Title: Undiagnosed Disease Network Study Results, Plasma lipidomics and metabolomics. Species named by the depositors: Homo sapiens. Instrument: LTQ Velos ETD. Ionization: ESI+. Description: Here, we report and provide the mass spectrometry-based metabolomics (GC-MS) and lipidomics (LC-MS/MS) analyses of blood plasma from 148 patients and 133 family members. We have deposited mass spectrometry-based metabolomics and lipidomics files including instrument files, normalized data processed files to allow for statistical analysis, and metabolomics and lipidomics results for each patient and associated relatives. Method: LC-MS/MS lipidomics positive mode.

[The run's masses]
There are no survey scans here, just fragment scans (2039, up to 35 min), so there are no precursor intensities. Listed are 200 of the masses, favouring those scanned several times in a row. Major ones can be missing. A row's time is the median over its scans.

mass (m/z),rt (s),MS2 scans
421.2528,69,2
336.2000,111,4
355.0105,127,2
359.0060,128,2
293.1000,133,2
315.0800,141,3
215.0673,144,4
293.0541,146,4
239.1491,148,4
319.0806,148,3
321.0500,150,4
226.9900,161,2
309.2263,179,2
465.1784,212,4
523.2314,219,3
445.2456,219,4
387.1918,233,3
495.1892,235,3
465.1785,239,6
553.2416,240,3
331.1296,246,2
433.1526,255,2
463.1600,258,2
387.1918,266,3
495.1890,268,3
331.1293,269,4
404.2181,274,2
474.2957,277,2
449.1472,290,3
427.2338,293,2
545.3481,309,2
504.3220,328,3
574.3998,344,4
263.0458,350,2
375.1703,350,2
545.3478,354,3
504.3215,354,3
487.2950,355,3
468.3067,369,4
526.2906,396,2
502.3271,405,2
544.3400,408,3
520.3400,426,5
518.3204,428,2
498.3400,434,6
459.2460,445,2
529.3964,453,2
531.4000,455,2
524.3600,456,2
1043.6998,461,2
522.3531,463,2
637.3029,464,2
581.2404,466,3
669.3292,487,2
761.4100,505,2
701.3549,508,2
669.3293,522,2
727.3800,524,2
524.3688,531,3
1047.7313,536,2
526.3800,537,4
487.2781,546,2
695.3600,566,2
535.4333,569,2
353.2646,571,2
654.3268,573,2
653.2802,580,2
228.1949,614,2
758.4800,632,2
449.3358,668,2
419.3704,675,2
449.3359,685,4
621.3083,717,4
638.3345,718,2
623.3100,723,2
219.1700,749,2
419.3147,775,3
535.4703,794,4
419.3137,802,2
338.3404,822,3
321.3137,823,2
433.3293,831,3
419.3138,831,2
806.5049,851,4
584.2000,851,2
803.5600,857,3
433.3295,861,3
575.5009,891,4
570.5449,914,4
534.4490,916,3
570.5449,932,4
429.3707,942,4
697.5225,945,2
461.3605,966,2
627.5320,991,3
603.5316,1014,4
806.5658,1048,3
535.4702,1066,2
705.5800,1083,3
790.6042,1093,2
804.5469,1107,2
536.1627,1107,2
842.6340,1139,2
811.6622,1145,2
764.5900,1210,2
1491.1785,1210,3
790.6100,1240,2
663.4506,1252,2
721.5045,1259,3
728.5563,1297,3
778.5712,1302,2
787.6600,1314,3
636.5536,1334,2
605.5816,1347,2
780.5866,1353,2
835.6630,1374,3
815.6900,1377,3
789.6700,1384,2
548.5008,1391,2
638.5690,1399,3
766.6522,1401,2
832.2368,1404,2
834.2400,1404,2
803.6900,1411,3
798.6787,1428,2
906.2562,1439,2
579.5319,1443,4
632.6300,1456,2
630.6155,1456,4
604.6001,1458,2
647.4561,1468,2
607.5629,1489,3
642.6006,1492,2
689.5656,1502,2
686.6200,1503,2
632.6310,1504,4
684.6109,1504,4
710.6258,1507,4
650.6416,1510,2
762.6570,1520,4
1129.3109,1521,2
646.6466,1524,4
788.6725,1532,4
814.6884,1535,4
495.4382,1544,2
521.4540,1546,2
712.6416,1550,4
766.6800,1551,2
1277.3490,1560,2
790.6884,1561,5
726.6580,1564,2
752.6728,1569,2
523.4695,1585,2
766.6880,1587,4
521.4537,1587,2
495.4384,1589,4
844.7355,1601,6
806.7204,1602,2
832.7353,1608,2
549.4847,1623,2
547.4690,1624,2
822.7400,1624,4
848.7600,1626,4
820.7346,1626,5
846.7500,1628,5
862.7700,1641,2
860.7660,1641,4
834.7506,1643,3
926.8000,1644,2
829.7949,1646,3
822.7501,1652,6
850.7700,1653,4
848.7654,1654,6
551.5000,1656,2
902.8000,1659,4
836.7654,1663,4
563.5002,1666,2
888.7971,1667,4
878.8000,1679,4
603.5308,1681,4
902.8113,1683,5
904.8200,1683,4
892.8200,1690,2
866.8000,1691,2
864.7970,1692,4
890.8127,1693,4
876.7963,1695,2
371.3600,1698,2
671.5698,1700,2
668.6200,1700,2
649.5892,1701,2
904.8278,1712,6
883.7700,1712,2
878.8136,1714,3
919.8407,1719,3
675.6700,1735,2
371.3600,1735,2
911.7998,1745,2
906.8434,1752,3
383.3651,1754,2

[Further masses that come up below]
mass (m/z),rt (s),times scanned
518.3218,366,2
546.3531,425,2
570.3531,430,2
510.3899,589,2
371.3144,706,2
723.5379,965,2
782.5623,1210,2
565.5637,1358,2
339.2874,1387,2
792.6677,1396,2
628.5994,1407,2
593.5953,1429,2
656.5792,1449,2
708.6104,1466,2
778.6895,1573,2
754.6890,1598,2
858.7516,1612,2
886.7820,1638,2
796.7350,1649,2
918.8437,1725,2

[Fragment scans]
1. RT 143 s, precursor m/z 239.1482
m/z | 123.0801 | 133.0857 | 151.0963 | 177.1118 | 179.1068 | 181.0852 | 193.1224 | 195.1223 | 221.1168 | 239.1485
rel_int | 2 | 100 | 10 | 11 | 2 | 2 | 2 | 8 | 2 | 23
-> Best structure, with high confidence: pentaethylene glycol, OCCOCCOCCOCCOCCO (C10H22O6, [M+H]+).
Fragment ions: m/z 133.0857 C6H13O3+ (piece *CCOCCOCCO); m/z 151.0963 C6H15O4+ (piece *OCCOCCOCCO); m/z 177.1118 C8H17O4+ (piece *CCOCCOCCOCCO); m/z 195.1223 C8H19O5+ loss of C2H4O; m/z 239.1485 C10H23O6+ precursor
Chance of each structure for C10H22O6 [M+H]+: pentaethylene glycol, OCCOCCOCCOCCOCCO (0.93); not listed (0.07)

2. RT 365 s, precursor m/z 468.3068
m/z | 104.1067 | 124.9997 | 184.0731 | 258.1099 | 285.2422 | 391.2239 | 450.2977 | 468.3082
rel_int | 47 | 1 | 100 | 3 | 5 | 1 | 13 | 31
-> [M+H]+ of LPC 14:0, C22H46NO7P (rule-based lipid annotation). Branching and the place of the chain on the backbone are not determined.
Fragment ions: m/z 104.1067 C5H14NO+; m/z 184.0731 C5H15NO4P+; m/z 285.2422 C17H33O3+; m/z 450.2977 C22H45NO6P+ loss of H2O; m/z 468.3082 C22H47NO7P+ precursor

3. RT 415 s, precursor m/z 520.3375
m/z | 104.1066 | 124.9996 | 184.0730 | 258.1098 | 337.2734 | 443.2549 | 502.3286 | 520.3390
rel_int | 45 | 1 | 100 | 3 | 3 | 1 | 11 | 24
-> lysophosphatidylcholine; LPC 18:2; C26H50NO7P; [M+H]+.
Fragment ions: m/z 104.1066 C5H14NO+; m/z 184.0730 C5H15NO4P+; m/z 502.3286 C26H49NO6P+ loss of H2O; m/z 520.3390 C26H51NO7P+ precursor

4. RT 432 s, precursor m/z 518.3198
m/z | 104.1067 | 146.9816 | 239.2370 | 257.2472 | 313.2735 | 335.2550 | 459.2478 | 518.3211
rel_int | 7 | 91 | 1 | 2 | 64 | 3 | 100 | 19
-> A weak lead: LPC 16:0, C24H50NO7P, [M+Na]+.
Fragment ions: m/z 104.1067 C5H14NO+; m/z 146.9816 C2H5NaO4P+; m/z 313.2735 C19H37O3+; m/z 459.2478 C21H41NaO7P+ loss of C3H9N; m/z 518.3211 C24H50NNaO7P+ precursor

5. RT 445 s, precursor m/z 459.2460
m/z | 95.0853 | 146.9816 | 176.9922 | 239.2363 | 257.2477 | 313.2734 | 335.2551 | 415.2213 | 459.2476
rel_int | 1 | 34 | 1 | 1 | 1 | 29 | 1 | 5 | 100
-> Tentatively C=COP(=O)(O)OCC(O)COC(=O)CCCCCCCCCCCCCCC or a related isomer (C21H41O7P, [M+Na]+).
Fragment ions: m/z 146.9816 C2H5NaO4P+; m/z 313.2734 C19H37O3+; m/z 415.2213 C19H37NaO6P+ loss of C2H4O; m/z 459.2476 C21H41NaO7P+ precursor
Chance of each structure for C21H41O7P [M+Na]+: C=COP(=O)(O)OCC(O)COC(=O)CCCCCCCCCCCCCCC (0.25); CCCCCCCCCCCCCCCC(=O)OCC(O)COP1(=O)OCCO1 (in silico) (0.10); not listed (0.65)

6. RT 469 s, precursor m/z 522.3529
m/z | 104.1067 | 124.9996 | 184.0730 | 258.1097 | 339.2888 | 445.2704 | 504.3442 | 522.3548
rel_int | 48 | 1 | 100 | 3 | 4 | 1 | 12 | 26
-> lysophosphatidylcholine; LPC 18:1; C26H52NO7P; [M+H]+.
Fragment ions: m/z 104.1067 C5H14NO+; m/z 184.0730 C5H15NO4P+; m/z 504.3442 C26H51NO6P+ loss of H2O; m/z 522.3548 C26H53NO7P+ precursor

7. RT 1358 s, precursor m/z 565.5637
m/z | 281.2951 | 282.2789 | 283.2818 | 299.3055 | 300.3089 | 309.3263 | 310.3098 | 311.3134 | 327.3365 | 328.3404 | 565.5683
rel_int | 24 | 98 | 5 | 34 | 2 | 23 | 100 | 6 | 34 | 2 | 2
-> [M+H]+ of C36H72N2O2; probably N-[2-(hexadecanoylamino)ethyl]octadecanamide, CCCCCCCCCCCCCCCCCC(=O)NCCNC(=O)CCCCCCCCCCCCCCC or a near isomer.
Fragment ions: m/z 281.2951 C18H37N2+; m/z 282.2789 C18H36NO+; m/z 299.3055 C18H39N2O+; m/z 309.3263 C20H41N2+; m/z 310.3098 C20H40NO+; m/z 327.3365 C20H43N2O+; m/z 565.5683 C36H73N2O2+ precursor

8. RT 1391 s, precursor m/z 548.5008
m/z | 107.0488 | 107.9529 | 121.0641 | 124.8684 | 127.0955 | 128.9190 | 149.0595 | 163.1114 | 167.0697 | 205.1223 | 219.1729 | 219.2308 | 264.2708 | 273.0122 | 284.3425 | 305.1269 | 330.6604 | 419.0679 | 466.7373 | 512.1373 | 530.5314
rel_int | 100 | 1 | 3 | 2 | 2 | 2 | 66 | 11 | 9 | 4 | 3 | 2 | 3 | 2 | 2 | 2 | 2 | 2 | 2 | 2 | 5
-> [M+NH4]+ of C35H62O3; probably Irganox 1076, CCCCCCCCCCCCCCCCCCOC(=O)CCc1cc(C(C)(C)C)c(O)c(C(C)(C)C)c1 or a near isomer. Class: Fatty Acyls.
Fragment ions: m/z 107.0488 C7H7O+; m/z 149.0595 C9H9O2+; m/z 163.1114 C11H15O+; m/z 167.0697 C9H11O3+; m/z 205.1223 C13H17O2+

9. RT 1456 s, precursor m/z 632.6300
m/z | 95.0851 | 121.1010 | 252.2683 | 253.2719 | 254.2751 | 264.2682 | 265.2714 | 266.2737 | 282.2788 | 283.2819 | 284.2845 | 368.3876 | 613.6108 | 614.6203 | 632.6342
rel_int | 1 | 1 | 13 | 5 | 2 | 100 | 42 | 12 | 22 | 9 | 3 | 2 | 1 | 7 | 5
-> Cer 18:1;O2/24:0, C42H83NO3, [M+H-H2O]+; ceramide by its class-specific fragments.
Fragment ions: m/z 252.2683 C17H34N+; m/z 264.2682 C18H34N+; m/z 282.2788 C18H36NO+; m/z 614.6203 C42H80NO+ loss of H2O; m/z 632.6342 C42H82NO2+ precursor

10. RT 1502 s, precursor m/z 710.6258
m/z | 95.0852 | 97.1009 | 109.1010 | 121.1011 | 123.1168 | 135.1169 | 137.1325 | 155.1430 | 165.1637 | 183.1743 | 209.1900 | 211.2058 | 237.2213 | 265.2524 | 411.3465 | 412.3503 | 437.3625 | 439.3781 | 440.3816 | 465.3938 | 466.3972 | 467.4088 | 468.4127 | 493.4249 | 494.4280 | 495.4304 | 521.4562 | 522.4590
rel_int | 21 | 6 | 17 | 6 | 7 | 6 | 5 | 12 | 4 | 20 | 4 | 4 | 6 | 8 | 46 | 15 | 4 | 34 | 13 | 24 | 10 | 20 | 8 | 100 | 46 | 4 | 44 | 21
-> Level 3: TG 40:1 | C43H80O6 | [M+NH4]+.
Fragment ions: m/z 95.0852 C7H11+; m/z 97.1009 C7H13+; m/z 109.1010 C8H13+; m/z 121.1011 C9H13+; m/z 123.1168 C9H15+; m/z 135.1169 C10H15+; m/z 137.1325 C10H17+; m/z 155.1430 C10H19O+; m/z 183.1743 C12H23O+; m/z 237.2213 C16H29O+; m/z 265.2524 C18H33O+; m/z 411.3465 C25H47O4+; m/z 439.3781 C27H51O4+; m/z 465.3938 C29H53O4+; m/z 467.4088 C29H55O4+; m/z 493.4249 C31H57O4+; m/z 521.4562 C33H61O4+

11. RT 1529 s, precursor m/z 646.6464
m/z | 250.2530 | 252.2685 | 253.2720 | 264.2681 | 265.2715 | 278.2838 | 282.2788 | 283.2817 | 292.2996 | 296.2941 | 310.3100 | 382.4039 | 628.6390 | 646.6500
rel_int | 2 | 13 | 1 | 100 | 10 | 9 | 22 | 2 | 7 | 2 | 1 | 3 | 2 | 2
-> Lipid: Cer 18:1;O2/25:0 (C43H85NO3, [M+H-H2O]+).
Fragment ions: m/z 252.2685 C17H34N+; m/z 264.2681 C18H34N+; m/z 278.2838 C19H36N+; m/z 282.2788 C18H36NO+; m/z 292.2996 C20H38N+; m/z 646.6500 C43H84NO2+ precursor

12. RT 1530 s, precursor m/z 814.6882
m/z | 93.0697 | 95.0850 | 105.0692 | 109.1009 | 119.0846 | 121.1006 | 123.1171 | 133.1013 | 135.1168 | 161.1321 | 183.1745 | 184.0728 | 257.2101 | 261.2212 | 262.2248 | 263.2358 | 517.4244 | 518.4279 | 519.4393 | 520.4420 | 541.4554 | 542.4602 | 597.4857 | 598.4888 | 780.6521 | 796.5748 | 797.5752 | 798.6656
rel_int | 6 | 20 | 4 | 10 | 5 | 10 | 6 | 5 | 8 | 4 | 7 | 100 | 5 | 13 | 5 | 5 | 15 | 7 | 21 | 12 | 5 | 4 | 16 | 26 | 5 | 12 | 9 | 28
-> Level 3: TG 48:5 | C51H88O6 | [M+NH4]+.
Fragment ions: m/z 93.0697 C7H9+; m/z 95.0850 C7H11+; m/z 105.0692 C8H9+; m/z 109.1009 C8H13+; m/z 119.0846 C9H11+; m/z 121.1006 C9H13+; m/z 123.1171 C9H15+; m/z 133.1013 C10H13+; m/z 135.1168 C10H15+; m/z 161.1321 C12H17+; m/z 183.1745 C12H23O+; m/z 257.2101 C15H29O3+; m/z 261.2212 C18H29O+; m/z 263.2358 C18H31O+; m/z 517.4244 C33H57O4+; m/z 519.4393 C33H59O4+; m/z 597.4857 C39H65O4+

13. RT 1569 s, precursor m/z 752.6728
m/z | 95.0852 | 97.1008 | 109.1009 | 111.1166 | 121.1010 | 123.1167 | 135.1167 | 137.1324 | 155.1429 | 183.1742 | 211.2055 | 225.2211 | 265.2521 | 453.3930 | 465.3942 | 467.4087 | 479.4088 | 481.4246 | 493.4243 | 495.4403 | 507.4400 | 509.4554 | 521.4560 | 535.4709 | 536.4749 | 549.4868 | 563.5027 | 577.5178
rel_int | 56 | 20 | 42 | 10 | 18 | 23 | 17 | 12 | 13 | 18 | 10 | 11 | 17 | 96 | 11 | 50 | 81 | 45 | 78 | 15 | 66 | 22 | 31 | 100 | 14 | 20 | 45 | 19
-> Lipid: TG 43:1 (C46H86O6, [M+NH4]+).
Fragment ions: m/z 95.0852 C7H11+; m/z 97.1008 C7H13+; m/z 109.1009 C8H13+; m/z 111.1166 C8H15+; m/z 121.1010 C9H13+; m/z 123.1167 C9H15+; m/z 135.1167 C10H15+; m/z 137.1324 C10H17+; m/z 155.1429 C10H19O+; m/z 183.1742 C12H23O+; m/z 211.2055 C14H27O+; m/z 225.2211 C15H29O+; m/z 265.2521 C18H33O+; m/z 453.3930 C28H53O4+; m/z 465.3942 C29H53O4+; m/z 467.4087 C29H55O4+; m/z 479.4088 C30H55O4+; m/z 481.4246 C30H57O4+; m/z 493.4243 C31H57O4+; m/z 495.4403 C31H59O4+; m/z 507.4400 C32H59O4+; m/z 509.4554 C32H61O4+; m/z 521.4560 C33H61O4+; m/z 535.4709 C34H63O4+; m/z 549.4868 C35H65O4+; m/z 563.5027 C36H67O4+; m/z 577.5178 C37H69O4+

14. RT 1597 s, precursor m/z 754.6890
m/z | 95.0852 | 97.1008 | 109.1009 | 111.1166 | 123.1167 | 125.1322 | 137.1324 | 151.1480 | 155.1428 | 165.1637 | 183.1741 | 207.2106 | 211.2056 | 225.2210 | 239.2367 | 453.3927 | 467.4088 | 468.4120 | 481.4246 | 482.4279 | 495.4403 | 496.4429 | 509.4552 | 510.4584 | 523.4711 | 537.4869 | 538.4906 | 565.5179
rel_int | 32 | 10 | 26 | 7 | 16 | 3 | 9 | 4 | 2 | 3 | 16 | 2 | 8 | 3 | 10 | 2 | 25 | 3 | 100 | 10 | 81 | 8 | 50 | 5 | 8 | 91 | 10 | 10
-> Level 3: TG 43:0 | C46H88O6 | [M+NH4]+.
Fragment ions: m/z 95.0852 C7H11+; m/z 97.1008 C7H13+; m/z 109.1009 C8H13+; m/z 111.1166 C8H15+; m/z 123.1167 C9H15+; m/z 137.1324 C10H17+; m/z 183.1741 C12H23O+; m/z 211.2056 C14H27O+; m/z 239.2367 C16H31O+; m/z 467.4088 C29H55O4+; m/z 481.4246 C30H57O4+; m/z 495.4403 C31H59O4+; m/z 509.4552 C32H61O4+; m/z 523.4711 C33H63O4+; m/z 537.4869 C34H65O4+; m/z 565.5179 C36H69O4+

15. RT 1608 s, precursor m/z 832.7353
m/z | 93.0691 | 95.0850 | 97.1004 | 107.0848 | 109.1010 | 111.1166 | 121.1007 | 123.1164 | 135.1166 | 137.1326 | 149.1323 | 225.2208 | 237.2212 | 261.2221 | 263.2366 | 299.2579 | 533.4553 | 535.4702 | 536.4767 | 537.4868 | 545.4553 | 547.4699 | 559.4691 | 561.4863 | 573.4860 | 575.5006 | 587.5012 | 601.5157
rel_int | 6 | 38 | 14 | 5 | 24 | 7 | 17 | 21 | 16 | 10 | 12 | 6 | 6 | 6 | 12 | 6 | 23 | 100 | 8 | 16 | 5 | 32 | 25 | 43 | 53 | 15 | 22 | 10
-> Level 3: TG 49:3 | C52H94O6 | [M+NH4]+.
Fragment ions: m/z 93.0691 C7H9+; m/z 95.0850 C7H11+; m/z 97.1004 C7H13+; m/z 107.0848 C8H11+; m/z 109.1010 C8H13+; m/z 111.1166 C8H15+; m/z 121.1007 C9H13+; m/z 123.1164 C9H15+; m/z 135.1166 C10H15+; m/z 137.1326 C10H17+; m/z 149.1323 C11H17+; m/z 225.2208 C15H29O+; m/z 237.2212 C16H29O+; m/z 263.2366 C18H31O+; m/z 299.2579 C18H35O3+; m/z 533.4553 C34H61O4+; m/z 535.4702 C34H63O4+; m/z 537.4868 C34H65O4+; m/z 545.4553 C35H61O4+; m/z 547.4699 C35H63O4+; m/z 561.4863 C36H65O4+; m/z 573.4860 C37H65O4+; m/z 575.5006 C37H67O4+; m/z 587.5012 C38H67O4+

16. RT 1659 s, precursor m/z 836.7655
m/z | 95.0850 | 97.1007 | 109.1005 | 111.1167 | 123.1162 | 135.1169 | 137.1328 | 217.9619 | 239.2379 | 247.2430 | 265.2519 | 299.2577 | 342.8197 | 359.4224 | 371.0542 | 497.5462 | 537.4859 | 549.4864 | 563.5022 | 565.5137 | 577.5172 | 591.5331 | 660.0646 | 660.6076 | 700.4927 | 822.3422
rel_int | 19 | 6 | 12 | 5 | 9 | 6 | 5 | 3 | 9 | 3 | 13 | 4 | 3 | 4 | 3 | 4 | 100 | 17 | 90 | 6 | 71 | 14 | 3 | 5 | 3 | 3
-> Lipid: TG 49:1 (C52H98O6, [M+NH4]+).
Fragment ions: m/z 95.0850 C7H11+; m/z 97.1007 C7H13+; m/z 109.1005 C8H13+; m/z 111.1167 C8H15+; m/z 123.1162 C9H15+; m/z 135.1169 C10H15+; m/z 137.1328 C10H17+; m/z 265.2519 C18H33O+; m/z 299.2577 C18H35O3+; m/z 537.4859 C34H65O4+; m/z 549.4864 C35H65O4+; m/z 563.5022 C36H67O4+; m/z 577.5172 C37H69O4+; m/z 591.5331 C38H71O4+

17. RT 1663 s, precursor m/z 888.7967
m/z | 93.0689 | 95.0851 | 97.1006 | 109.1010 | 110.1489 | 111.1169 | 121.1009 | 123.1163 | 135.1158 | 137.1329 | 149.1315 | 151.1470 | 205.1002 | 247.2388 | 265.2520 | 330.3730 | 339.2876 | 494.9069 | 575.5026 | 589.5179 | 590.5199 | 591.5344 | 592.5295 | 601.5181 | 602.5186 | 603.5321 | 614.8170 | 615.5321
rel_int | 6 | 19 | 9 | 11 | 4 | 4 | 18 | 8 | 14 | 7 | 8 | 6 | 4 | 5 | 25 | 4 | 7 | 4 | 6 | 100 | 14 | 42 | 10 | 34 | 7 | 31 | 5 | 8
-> Lipid: TG 53:3 (C56H102O6, [M+NH4]+).
Fragment ions: m/z 93.0689 C7H9+; m/z 95.0851 C7H11+; m/z 97.1006 C7H13+; m/z 109.1010 C8H13+; m/z 111.1169 C8H15+; m/z 121.1009 C9H13+; m/z 123.1163 C9H15+; m/z 135.1158 C10H15+; m/z 137.1329 C10H17+; m/z 149.1315 C11H17+; m/z 151.1470 C11H19+; m/z 265.2520 C18H33O+; m/z 339.2876 C21H39O3+; m/z 575.5026 C37H67O4+; m/z 589.5179 C38H69O4+; m/z 591.5344 C38H71O4+; m/z 592.5295 C37H70NO4+; m/z 601.5181 C39H69O4+; m/z 603.5321 C39H71O4+; m/z 615.5321 C40H71O4+

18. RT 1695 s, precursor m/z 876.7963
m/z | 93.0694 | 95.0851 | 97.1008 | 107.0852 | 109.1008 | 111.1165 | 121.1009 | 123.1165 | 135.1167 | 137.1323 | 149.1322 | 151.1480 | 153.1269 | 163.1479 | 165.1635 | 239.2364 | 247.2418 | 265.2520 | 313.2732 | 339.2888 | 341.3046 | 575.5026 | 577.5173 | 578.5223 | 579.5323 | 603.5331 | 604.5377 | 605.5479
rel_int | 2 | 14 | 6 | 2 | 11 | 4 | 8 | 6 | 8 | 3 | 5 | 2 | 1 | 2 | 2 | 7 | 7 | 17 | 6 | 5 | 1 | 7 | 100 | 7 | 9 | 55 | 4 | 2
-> Level 3: TG 52:2 | C55H102O6 | [M+NH4]+.
Fragment ions: m/z 95.0851 C7H11+; m/z 97.1008 C7H13+; m/z 109.1008 C8H13+; m/z 121.1009 C9H13+; m/z 123.1165 C9H15+; m/z 135.1167 C10H15+; m/z 149.1322 C11H17+; m/z 239.2364 C16H31O+; m/z 247.2418 C18H31+; m/z 265.2520 C18H33O+; m/z 313.2732 C19H37O3+; m/z 339.2888 C21H39O3+; m/z 575.5026 C37H67O4+; m/z 577.5173 C37H69O4+; m/z 579.5323 C37H71O4+; m/z 603.5331 C39H71O4+

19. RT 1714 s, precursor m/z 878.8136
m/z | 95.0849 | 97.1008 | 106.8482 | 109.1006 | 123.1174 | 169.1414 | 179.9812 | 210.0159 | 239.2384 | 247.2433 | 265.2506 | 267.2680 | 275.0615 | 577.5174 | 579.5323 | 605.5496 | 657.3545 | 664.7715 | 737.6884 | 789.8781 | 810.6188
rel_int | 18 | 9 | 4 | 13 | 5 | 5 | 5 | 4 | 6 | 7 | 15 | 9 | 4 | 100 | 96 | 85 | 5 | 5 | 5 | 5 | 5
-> Lipid: TG 52:1 (C55H104O6, [M+NH4]+). Sum composition; the individual chains are not resolved.
Fragment ions: m/z 95.0849 C7H11+; m/z 97.1008 C7H13+; m/z 109.1006 C8H13+; m/z 123.1174 C9H15+; m/z 267.2680 C18H35O+; m/z 577.5174 C37H69O4+; m/z 579.5323 C37H71O4+; m/z 605.5496 C39H73O4+

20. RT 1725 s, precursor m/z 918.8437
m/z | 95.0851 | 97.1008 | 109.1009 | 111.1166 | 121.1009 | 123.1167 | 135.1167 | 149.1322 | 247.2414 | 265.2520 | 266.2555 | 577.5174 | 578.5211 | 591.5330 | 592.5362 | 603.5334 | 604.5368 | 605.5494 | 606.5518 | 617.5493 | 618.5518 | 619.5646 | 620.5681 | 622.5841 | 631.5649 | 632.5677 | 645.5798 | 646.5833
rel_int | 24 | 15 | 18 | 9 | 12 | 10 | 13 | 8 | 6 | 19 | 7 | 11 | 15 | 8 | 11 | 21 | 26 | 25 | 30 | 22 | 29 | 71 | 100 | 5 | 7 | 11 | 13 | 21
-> Level 3: TG 55:2 | C58H108O6 | [M+NH4]+.
Fragment ions: m/z 95.0851 C7H11+; m/z 97.1008 C7H13+; m/z 109.1009 C8H13+; m/z 111.1166 C8H15+; m/z 121.1009 C9H13+; m/z 123.1167 C9H15+; m/z 135.1167 C10H15+; m/z 149.1322 C11H17+; m/z 247.2414 C18H31+; m/z 265.2520 C18H33O+; m/z 577.5174 C37H69O4+; m/z 591.5330 C38H71O4+; m/z 603.5334 C39H71O4+; m/z 605.5494 C39H73O4+; m/z 617.5493 C40H73O4+; m/z 619.5646 C40H75O4+; m/z 631.5649 C41H75O4+; m/z 645.5798 C42H77O4+

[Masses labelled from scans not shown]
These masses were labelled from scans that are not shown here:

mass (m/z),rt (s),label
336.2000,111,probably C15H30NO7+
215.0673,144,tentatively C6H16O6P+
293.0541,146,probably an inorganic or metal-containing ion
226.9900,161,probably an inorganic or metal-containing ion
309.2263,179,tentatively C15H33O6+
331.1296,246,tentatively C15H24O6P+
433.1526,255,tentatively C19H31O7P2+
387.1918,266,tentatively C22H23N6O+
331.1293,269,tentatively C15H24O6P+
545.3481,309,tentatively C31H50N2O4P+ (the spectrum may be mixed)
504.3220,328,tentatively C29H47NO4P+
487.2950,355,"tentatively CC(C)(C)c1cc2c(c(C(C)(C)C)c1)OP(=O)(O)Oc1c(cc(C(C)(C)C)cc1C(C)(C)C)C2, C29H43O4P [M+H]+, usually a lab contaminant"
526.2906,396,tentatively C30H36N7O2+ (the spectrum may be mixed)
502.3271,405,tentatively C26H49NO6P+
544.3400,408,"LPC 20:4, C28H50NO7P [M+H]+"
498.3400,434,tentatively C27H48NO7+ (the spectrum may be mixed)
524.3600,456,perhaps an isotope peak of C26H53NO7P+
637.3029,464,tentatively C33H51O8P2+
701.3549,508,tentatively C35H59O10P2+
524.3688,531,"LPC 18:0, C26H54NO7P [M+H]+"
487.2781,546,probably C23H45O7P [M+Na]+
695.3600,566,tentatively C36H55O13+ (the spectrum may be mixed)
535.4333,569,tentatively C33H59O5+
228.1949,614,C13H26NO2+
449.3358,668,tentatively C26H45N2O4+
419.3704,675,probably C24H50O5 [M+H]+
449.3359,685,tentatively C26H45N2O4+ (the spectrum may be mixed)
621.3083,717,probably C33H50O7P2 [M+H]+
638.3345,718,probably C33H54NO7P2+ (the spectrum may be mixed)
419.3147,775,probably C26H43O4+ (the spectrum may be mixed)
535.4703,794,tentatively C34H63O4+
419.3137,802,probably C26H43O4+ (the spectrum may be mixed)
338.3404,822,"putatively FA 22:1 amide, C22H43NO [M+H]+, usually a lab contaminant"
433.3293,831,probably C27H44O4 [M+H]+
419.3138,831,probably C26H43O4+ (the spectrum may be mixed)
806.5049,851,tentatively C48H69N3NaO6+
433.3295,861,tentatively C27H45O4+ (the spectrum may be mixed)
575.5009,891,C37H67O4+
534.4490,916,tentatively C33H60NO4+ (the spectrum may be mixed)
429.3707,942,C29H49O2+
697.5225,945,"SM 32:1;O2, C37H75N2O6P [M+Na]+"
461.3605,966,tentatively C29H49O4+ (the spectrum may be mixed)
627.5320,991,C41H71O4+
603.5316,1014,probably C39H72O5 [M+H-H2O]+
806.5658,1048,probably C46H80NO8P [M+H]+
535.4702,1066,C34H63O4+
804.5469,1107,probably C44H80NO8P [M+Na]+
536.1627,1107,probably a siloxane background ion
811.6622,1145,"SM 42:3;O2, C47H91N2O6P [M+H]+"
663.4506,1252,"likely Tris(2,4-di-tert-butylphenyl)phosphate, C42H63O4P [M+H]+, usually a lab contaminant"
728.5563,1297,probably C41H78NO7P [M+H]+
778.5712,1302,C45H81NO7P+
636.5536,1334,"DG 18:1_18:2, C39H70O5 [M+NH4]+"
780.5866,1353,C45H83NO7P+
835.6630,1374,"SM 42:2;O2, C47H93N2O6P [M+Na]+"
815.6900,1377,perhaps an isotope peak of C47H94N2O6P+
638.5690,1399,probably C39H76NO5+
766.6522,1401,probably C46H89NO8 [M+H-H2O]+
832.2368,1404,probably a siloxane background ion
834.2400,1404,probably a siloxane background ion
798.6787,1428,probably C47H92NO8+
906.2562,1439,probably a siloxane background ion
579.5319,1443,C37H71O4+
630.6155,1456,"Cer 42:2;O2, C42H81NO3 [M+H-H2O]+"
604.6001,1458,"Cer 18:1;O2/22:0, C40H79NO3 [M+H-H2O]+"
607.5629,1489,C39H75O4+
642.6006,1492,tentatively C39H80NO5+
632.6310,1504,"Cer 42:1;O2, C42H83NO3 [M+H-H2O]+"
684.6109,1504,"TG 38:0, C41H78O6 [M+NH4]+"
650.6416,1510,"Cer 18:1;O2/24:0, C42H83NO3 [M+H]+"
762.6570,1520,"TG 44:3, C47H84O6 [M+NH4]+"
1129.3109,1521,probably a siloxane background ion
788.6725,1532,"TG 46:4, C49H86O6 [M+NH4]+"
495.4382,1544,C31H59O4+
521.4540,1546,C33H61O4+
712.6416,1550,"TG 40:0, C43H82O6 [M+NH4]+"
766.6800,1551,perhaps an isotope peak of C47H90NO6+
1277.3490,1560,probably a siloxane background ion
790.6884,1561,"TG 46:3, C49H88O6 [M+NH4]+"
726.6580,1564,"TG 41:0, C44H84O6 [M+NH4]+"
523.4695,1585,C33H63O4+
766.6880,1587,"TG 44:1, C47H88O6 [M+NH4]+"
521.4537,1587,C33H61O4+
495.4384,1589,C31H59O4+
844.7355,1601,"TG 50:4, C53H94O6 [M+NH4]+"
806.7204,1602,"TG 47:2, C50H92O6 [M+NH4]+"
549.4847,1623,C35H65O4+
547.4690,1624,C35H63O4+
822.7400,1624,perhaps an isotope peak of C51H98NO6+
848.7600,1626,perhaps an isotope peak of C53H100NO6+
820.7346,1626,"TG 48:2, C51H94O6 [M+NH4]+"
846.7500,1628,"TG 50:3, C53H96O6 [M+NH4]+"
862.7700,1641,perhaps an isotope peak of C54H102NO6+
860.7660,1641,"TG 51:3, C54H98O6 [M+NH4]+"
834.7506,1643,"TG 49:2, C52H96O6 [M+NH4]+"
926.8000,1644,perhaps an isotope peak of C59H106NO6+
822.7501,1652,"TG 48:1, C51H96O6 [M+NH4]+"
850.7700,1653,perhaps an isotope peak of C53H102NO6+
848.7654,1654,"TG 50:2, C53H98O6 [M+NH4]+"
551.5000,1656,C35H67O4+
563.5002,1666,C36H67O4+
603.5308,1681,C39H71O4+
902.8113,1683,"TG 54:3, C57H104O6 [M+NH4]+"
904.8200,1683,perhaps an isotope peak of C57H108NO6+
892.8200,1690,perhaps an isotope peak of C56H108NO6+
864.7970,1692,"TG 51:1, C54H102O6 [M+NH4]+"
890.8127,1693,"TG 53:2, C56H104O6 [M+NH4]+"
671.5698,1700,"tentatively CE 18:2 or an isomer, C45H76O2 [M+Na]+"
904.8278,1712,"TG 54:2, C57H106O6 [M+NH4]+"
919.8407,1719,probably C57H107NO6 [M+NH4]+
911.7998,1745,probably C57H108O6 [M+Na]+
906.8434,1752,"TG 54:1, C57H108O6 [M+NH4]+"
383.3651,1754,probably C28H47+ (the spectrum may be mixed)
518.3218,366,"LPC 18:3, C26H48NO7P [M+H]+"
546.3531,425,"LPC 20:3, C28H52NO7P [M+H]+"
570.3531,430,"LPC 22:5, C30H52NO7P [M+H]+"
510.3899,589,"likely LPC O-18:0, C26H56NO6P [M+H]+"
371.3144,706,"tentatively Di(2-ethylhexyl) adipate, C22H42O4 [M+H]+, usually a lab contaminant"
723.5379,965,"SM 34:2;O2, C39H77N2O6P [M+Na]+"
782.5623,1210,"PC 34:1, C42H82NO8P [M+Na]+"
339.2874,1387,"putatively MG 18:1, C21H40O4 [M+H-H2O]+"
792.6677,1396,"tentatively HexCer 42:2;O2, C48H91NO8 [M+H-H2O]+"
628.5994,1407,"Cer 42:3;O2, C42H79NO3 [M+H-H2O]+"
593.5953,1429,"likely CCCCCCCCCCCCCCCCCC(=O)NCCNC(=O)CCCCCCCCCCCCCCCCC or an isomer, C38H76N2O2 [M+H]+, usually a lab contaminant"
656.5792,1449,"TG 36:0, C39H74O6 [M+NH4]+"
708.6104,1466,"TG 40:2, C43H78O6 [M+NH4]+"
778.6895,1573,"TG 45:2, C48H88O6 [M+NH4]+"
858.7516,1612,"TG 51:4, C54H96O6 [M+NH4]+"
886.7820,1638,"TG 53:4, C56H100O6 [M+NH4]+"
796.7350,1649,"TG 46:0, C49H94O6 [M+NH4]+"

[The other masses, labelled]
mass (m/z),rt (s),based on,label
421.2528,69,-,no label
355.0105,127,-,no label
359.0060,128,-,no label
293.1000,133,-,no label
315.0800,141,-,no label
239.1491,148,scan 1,"pentaethylene glycol, C10H22O6 [M+H]+, usually a lab contaminant"
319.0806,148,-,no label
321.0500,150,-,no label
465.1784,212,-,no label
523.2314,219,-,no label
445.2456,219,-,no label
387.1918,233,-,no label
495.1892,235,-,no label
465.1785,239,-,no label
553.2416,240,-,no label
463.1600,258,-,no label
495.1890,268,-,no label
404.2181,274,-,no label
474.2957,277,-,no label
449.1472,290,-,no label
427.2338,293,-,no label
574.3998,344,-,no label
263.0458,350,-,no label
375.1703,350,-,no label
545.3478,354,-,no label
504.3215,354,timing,"probably [M+NH4]+ of the molecule that gives 487.2950 (C29H43O4P), usually a lab contaminant"
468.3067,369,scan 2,"LPC 14:0, C22H46NO7P [M+H]+"
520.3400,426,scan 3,"LPC 18:2, C26H50NO7P [M+H]+"
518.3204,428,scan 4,"tentatively LPC 16:0, C24H50NO7P [M+Na]+"
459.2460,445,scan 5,"tentatively C=COP(=O)(O)OCC(O)COC(=O)CCCCCCCCCCCCCCC or an isomer, C21H41O7P [M+Na]+"
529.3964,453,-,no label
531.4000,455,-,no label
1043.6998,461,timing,probably [2M+H]+ of the molecule that gives 522.3531 (LPC 18:1)
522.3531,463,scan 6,"LPC 18:1, C26H52NO7P [M+H]+"
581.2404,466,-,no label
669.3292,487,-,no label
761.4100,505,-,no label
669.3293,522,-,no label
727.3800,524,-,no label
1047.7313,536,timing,probably [2M+H]+ of the molecule that gives 524.3688 (LPC 18:0)
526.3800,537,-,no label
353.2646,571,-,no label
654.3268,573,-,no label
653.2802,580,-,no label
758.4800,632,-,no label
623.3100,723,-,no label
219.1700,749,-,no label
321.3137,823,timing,"probably [M+H-NH3]+ of the molecule that gives 338.3404 (putatively FA 22:1 amide), usually a lab contaminant"
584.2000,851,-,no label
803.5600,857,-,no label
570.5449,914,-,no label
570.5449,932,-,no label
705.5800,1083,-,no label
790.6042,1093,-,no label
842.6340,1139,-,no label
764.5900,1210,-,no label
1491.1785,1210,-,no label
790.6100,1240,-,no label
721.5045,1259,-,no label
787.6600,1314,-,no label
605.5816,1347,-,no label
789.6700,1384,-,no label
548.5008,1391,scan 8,"likely Irganox 1076 or an isomer, C35H62O3 [M+NH4]+, usually a lab contaminant"
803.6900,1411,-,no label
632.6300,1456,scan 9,"Cer 18:1;O2/24:0, C42H83NO3 [M+H-H2O]+"
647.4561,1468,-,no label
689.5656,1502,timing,probably [M+Na]+ of the molecule that gives 684.6109 (TG 38:0)
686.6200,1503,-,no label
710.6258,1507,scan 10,"TG 40:1, C43H80O6 [M+NH4]+"
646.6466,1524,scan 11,"Cer 18:1;O2/25:0, C43H85NO3 [M+H-H2O]+"
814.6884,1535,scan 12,"TG 48:5, C51H88O6 [M+NH4]+"
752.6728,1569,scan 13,"TG 43:1, C46H86O6 [M+NH4]+"
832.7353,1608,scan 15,"TG 49:3, C52H94O6 [M+NH4]+"
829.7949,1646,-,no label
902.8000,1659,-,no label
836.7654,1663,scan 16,"TG 49:1, C52H98O6 [M+NH4]+"
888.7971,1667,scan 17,"TG 53:3, C56H102O6 [M+NH4]+"
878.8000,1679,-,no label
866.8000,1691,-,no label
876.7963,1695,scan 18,"TG 52:2, C55H102O6 [M+NH4]+"
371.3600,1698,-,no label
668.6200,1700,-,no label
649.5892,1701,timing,probably [M+H]+ of the molecule that gives 671.5698 (tentatively CE 18:2 or an isomer)
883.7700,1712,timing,probably [M+Na]+ of the molecule that gives 878.8136 (TG 52:1)
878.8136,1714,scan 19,"TG 52:1, C55H104O6 [M+NH4]+"
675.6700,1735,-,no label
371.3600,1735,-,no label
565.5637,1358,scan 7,"likely N-[2-(hexadecanoylamino)ethyl]octadecanamide or an isomer, C36H72N2O2 [M+H]+, usually a lab contaminant"
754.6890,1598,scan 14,"TG 43:0, C46H88O6 [M+NH4]+"
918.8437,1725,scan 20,"TG 55:2, C58H108O6 [M+NH4]+"

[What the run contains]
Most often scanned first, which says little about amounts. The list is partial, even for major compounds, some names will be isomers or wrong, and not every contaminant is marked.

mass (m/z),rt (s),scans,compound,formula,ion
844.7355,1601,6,TG 50:4,C53H94O6,[M+NH4]+
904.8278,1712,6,TG 54:2,C57H106O6,[M+NH4]+
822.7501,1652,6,TG 48:1,C51H96O6,[M+NH4]+
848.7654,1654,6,TG 50:2,C53H98O6,[M+NH4]+
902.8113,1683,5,TG 54:3,C57H104O6,[M+NH4]+
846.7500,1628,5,TG 50:3,C53H96O6,[M+NH4]+
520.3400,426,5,LPC 18:2,C26H50NO7P,[M+H]+
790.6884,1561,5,TG 46:3,C49H88O6,[M+NH4]+
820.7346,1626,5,TG 48:2,C51H94O6,[M+NH4]+
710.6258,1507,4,TG 40:1,C43H80O6,[M+NH4]+
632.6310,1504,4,Cer 42:1;O2,C42H83NO3,[M+H-H2O]+
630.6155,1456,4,Cer 42:2;O2,C42H81NO3,[M+H-H2O]+
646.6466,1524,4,Cer 18:1;O2/25:0,C43H85NO3,[M+H-H2O]+
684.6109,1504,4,TG 38:0,C41H78O6,[M+NH4]+
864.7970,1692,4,TG 51:1,C54H102O6,[M+NH4]+
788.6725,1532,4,TG 46:4,C49H86O6,[M+NH4]+
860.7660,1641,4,TG 51:3,C54H98O6,[M+NH4]+
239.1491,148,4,"pentaethylene glycol, usually a lab contaminant",C10H22O6,[M+H]+
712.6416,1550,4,TG 40:0,C43H82O6,[M+NH4]+
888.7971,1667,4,TG 53:3,C56H102O6,[M+NH4]+
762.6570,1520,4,TG 44:3,C47H84O6,[M+NH4]+
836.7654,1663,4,TG 49:1,C52H98O6,[M+NH4]+
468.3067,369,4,LPC 14:0,C22H46NO7P,[M+H]+
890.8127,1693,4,TG 53:2,C56H104O6,[M+NH4]+
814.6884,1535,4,TG 48:5,C51H88O6,[M+NH4]+
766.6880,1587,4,TG 44:1,C47H88O6,[M+NH4]+
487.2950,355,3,"tentatively CC(C)(C)c1cc2c(c(C(C)(C)C)c1)OP(=O)(O)Oc1c(cc(C(C)(C)C)cc1C(C)(C)C)C2, usually a lab contaminant",C29H43O4P,[M+H]+
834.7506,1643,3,TG 49:2,C52H96O6,[M+NH4]+
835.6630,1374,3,SM 42:2;O2,C47H93N2O6P,[M+Na]+
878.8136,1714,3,TG 52:1,C55H104O6,[M+NH4]+
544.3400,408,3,LPC 20:4,C28H50NO7P,[M+H]+
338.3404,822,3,"putatively FA 22:1 amide, usually a lab contaminant",C22H43NO,[M+H]+
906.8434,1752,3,TG 54:1,C57H108O6,[M+NH4]+
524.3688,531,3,LPC 18:0,C26H54NO7P,[M+H]+
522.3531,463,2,LPC 18:1,C26H52NO7P,[M+H]+
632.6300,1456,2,Cer 18:1;O2/24:0,C42H83NO3,[M+H-H2O]+
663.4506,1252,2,"likely Tris(2,4-di-tert-butylphenyl)phosphate, usually a lab contaminant",C42H63O4P,[M+H]+
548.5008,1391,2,"likely Irganox 1076 or an isomer, usually a lab contaminant",C35H62O3,[M+NH4]+
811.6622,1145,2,SM 42:3;O2,C47H91N2O6P,[M+H]+
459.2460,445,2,tentatively C=COP(=O)(O)OCC(O)COC(=O)CCCCCCCCCCCCCCC or an isomer,C21H41O7P,[M+Na]+
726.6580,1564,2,TG 41:0,C44H84O6,[M+NH4]+
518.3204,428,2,tentatively LPC 16:0,C24H50NO7P,[M+Na]+
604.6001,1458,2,Cer 18:1;O2/22:0,C40H79NO3,[M+H-H2O]+
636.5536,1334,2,DG 18:1_18:2,C39H70O5,[M+NH4]+
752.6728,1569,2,TG 43:1,C46H86O6,[M+NH4]+
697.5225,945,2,SM 32:1;O2,C37H75N2O6P,[M+Na]+
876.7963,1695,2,TG 52:2,C55H102O6,[M+NH4]+
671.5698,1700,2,tentatively CE 18:2 or an isomer,C45H76O2,[M+Na]+
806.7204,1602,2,TG 47:2,C50H92O6,[M+NH4]+
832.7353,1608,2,TG 49:3,C52H94O6,[M+NH4]+
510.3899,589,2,likely LPC O-18:0,C26H56NO6P,[M+H]+
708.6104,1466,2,TG 40:2,C43H78O6,[M+NH4]+
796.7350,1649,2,TG 46:0,C49H94O6,[M+NH4]+
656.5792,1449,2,TG 36:0,C39H74O6,[M+NH4]+
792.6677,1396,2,tentatively HexCer 42:2;O2,C48H91NO8,[M+H-H2O]+
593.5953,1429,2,"likely CCCCCCCCCCCCCCCCCC(=O)NCCNC(=O)CCCCCCCCCCCCCCCCC or an isomer, usually a lab contaminant",C38H76N2O2,[M+H]+
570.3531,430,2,LPC 22:5,C30H52NO7P,[M+H]+
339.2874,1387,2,putatively MG 18:1,C21H40O4,[M+H-H2O]+
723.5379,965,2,SM 34:2;O2,C39H77N2O6P,[M+Na]+
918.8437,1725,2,TG 55:2,C58H108O6,[M+NH4]+
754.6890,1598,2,TG 43:0,C46H88O6,[M+NH4]+
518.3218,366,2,LPC 18:3,C26H48NO7P,[M+H]+
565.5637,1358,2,"likely N-[2-(hexadecanoylamino)ethyl]octadecanamide or an isomer, usually a lab contaminant",C36H72N2O2,[M+H]+
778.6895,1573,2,TG 45:2,C48H88O6,[M+NH4]+
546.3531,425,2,LPC 20:3,C28H52NO7P,[M+H]+
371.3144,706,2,"tentatively Di(2-ethylhexyl) adipate, usually a lab contaminant",C22H42O4,[M+H]+
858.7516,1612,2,TG 51:4,C54H96O6,[M+NH4]+
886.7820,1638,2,TG 53:4,C56H100O6,[M+NH4]+
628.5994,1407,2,Cer 42:3;O2,C42H79NO3,[M+H-H2O]+
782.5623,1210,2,PC 34:1,C42H82NO8P,[M+Na]+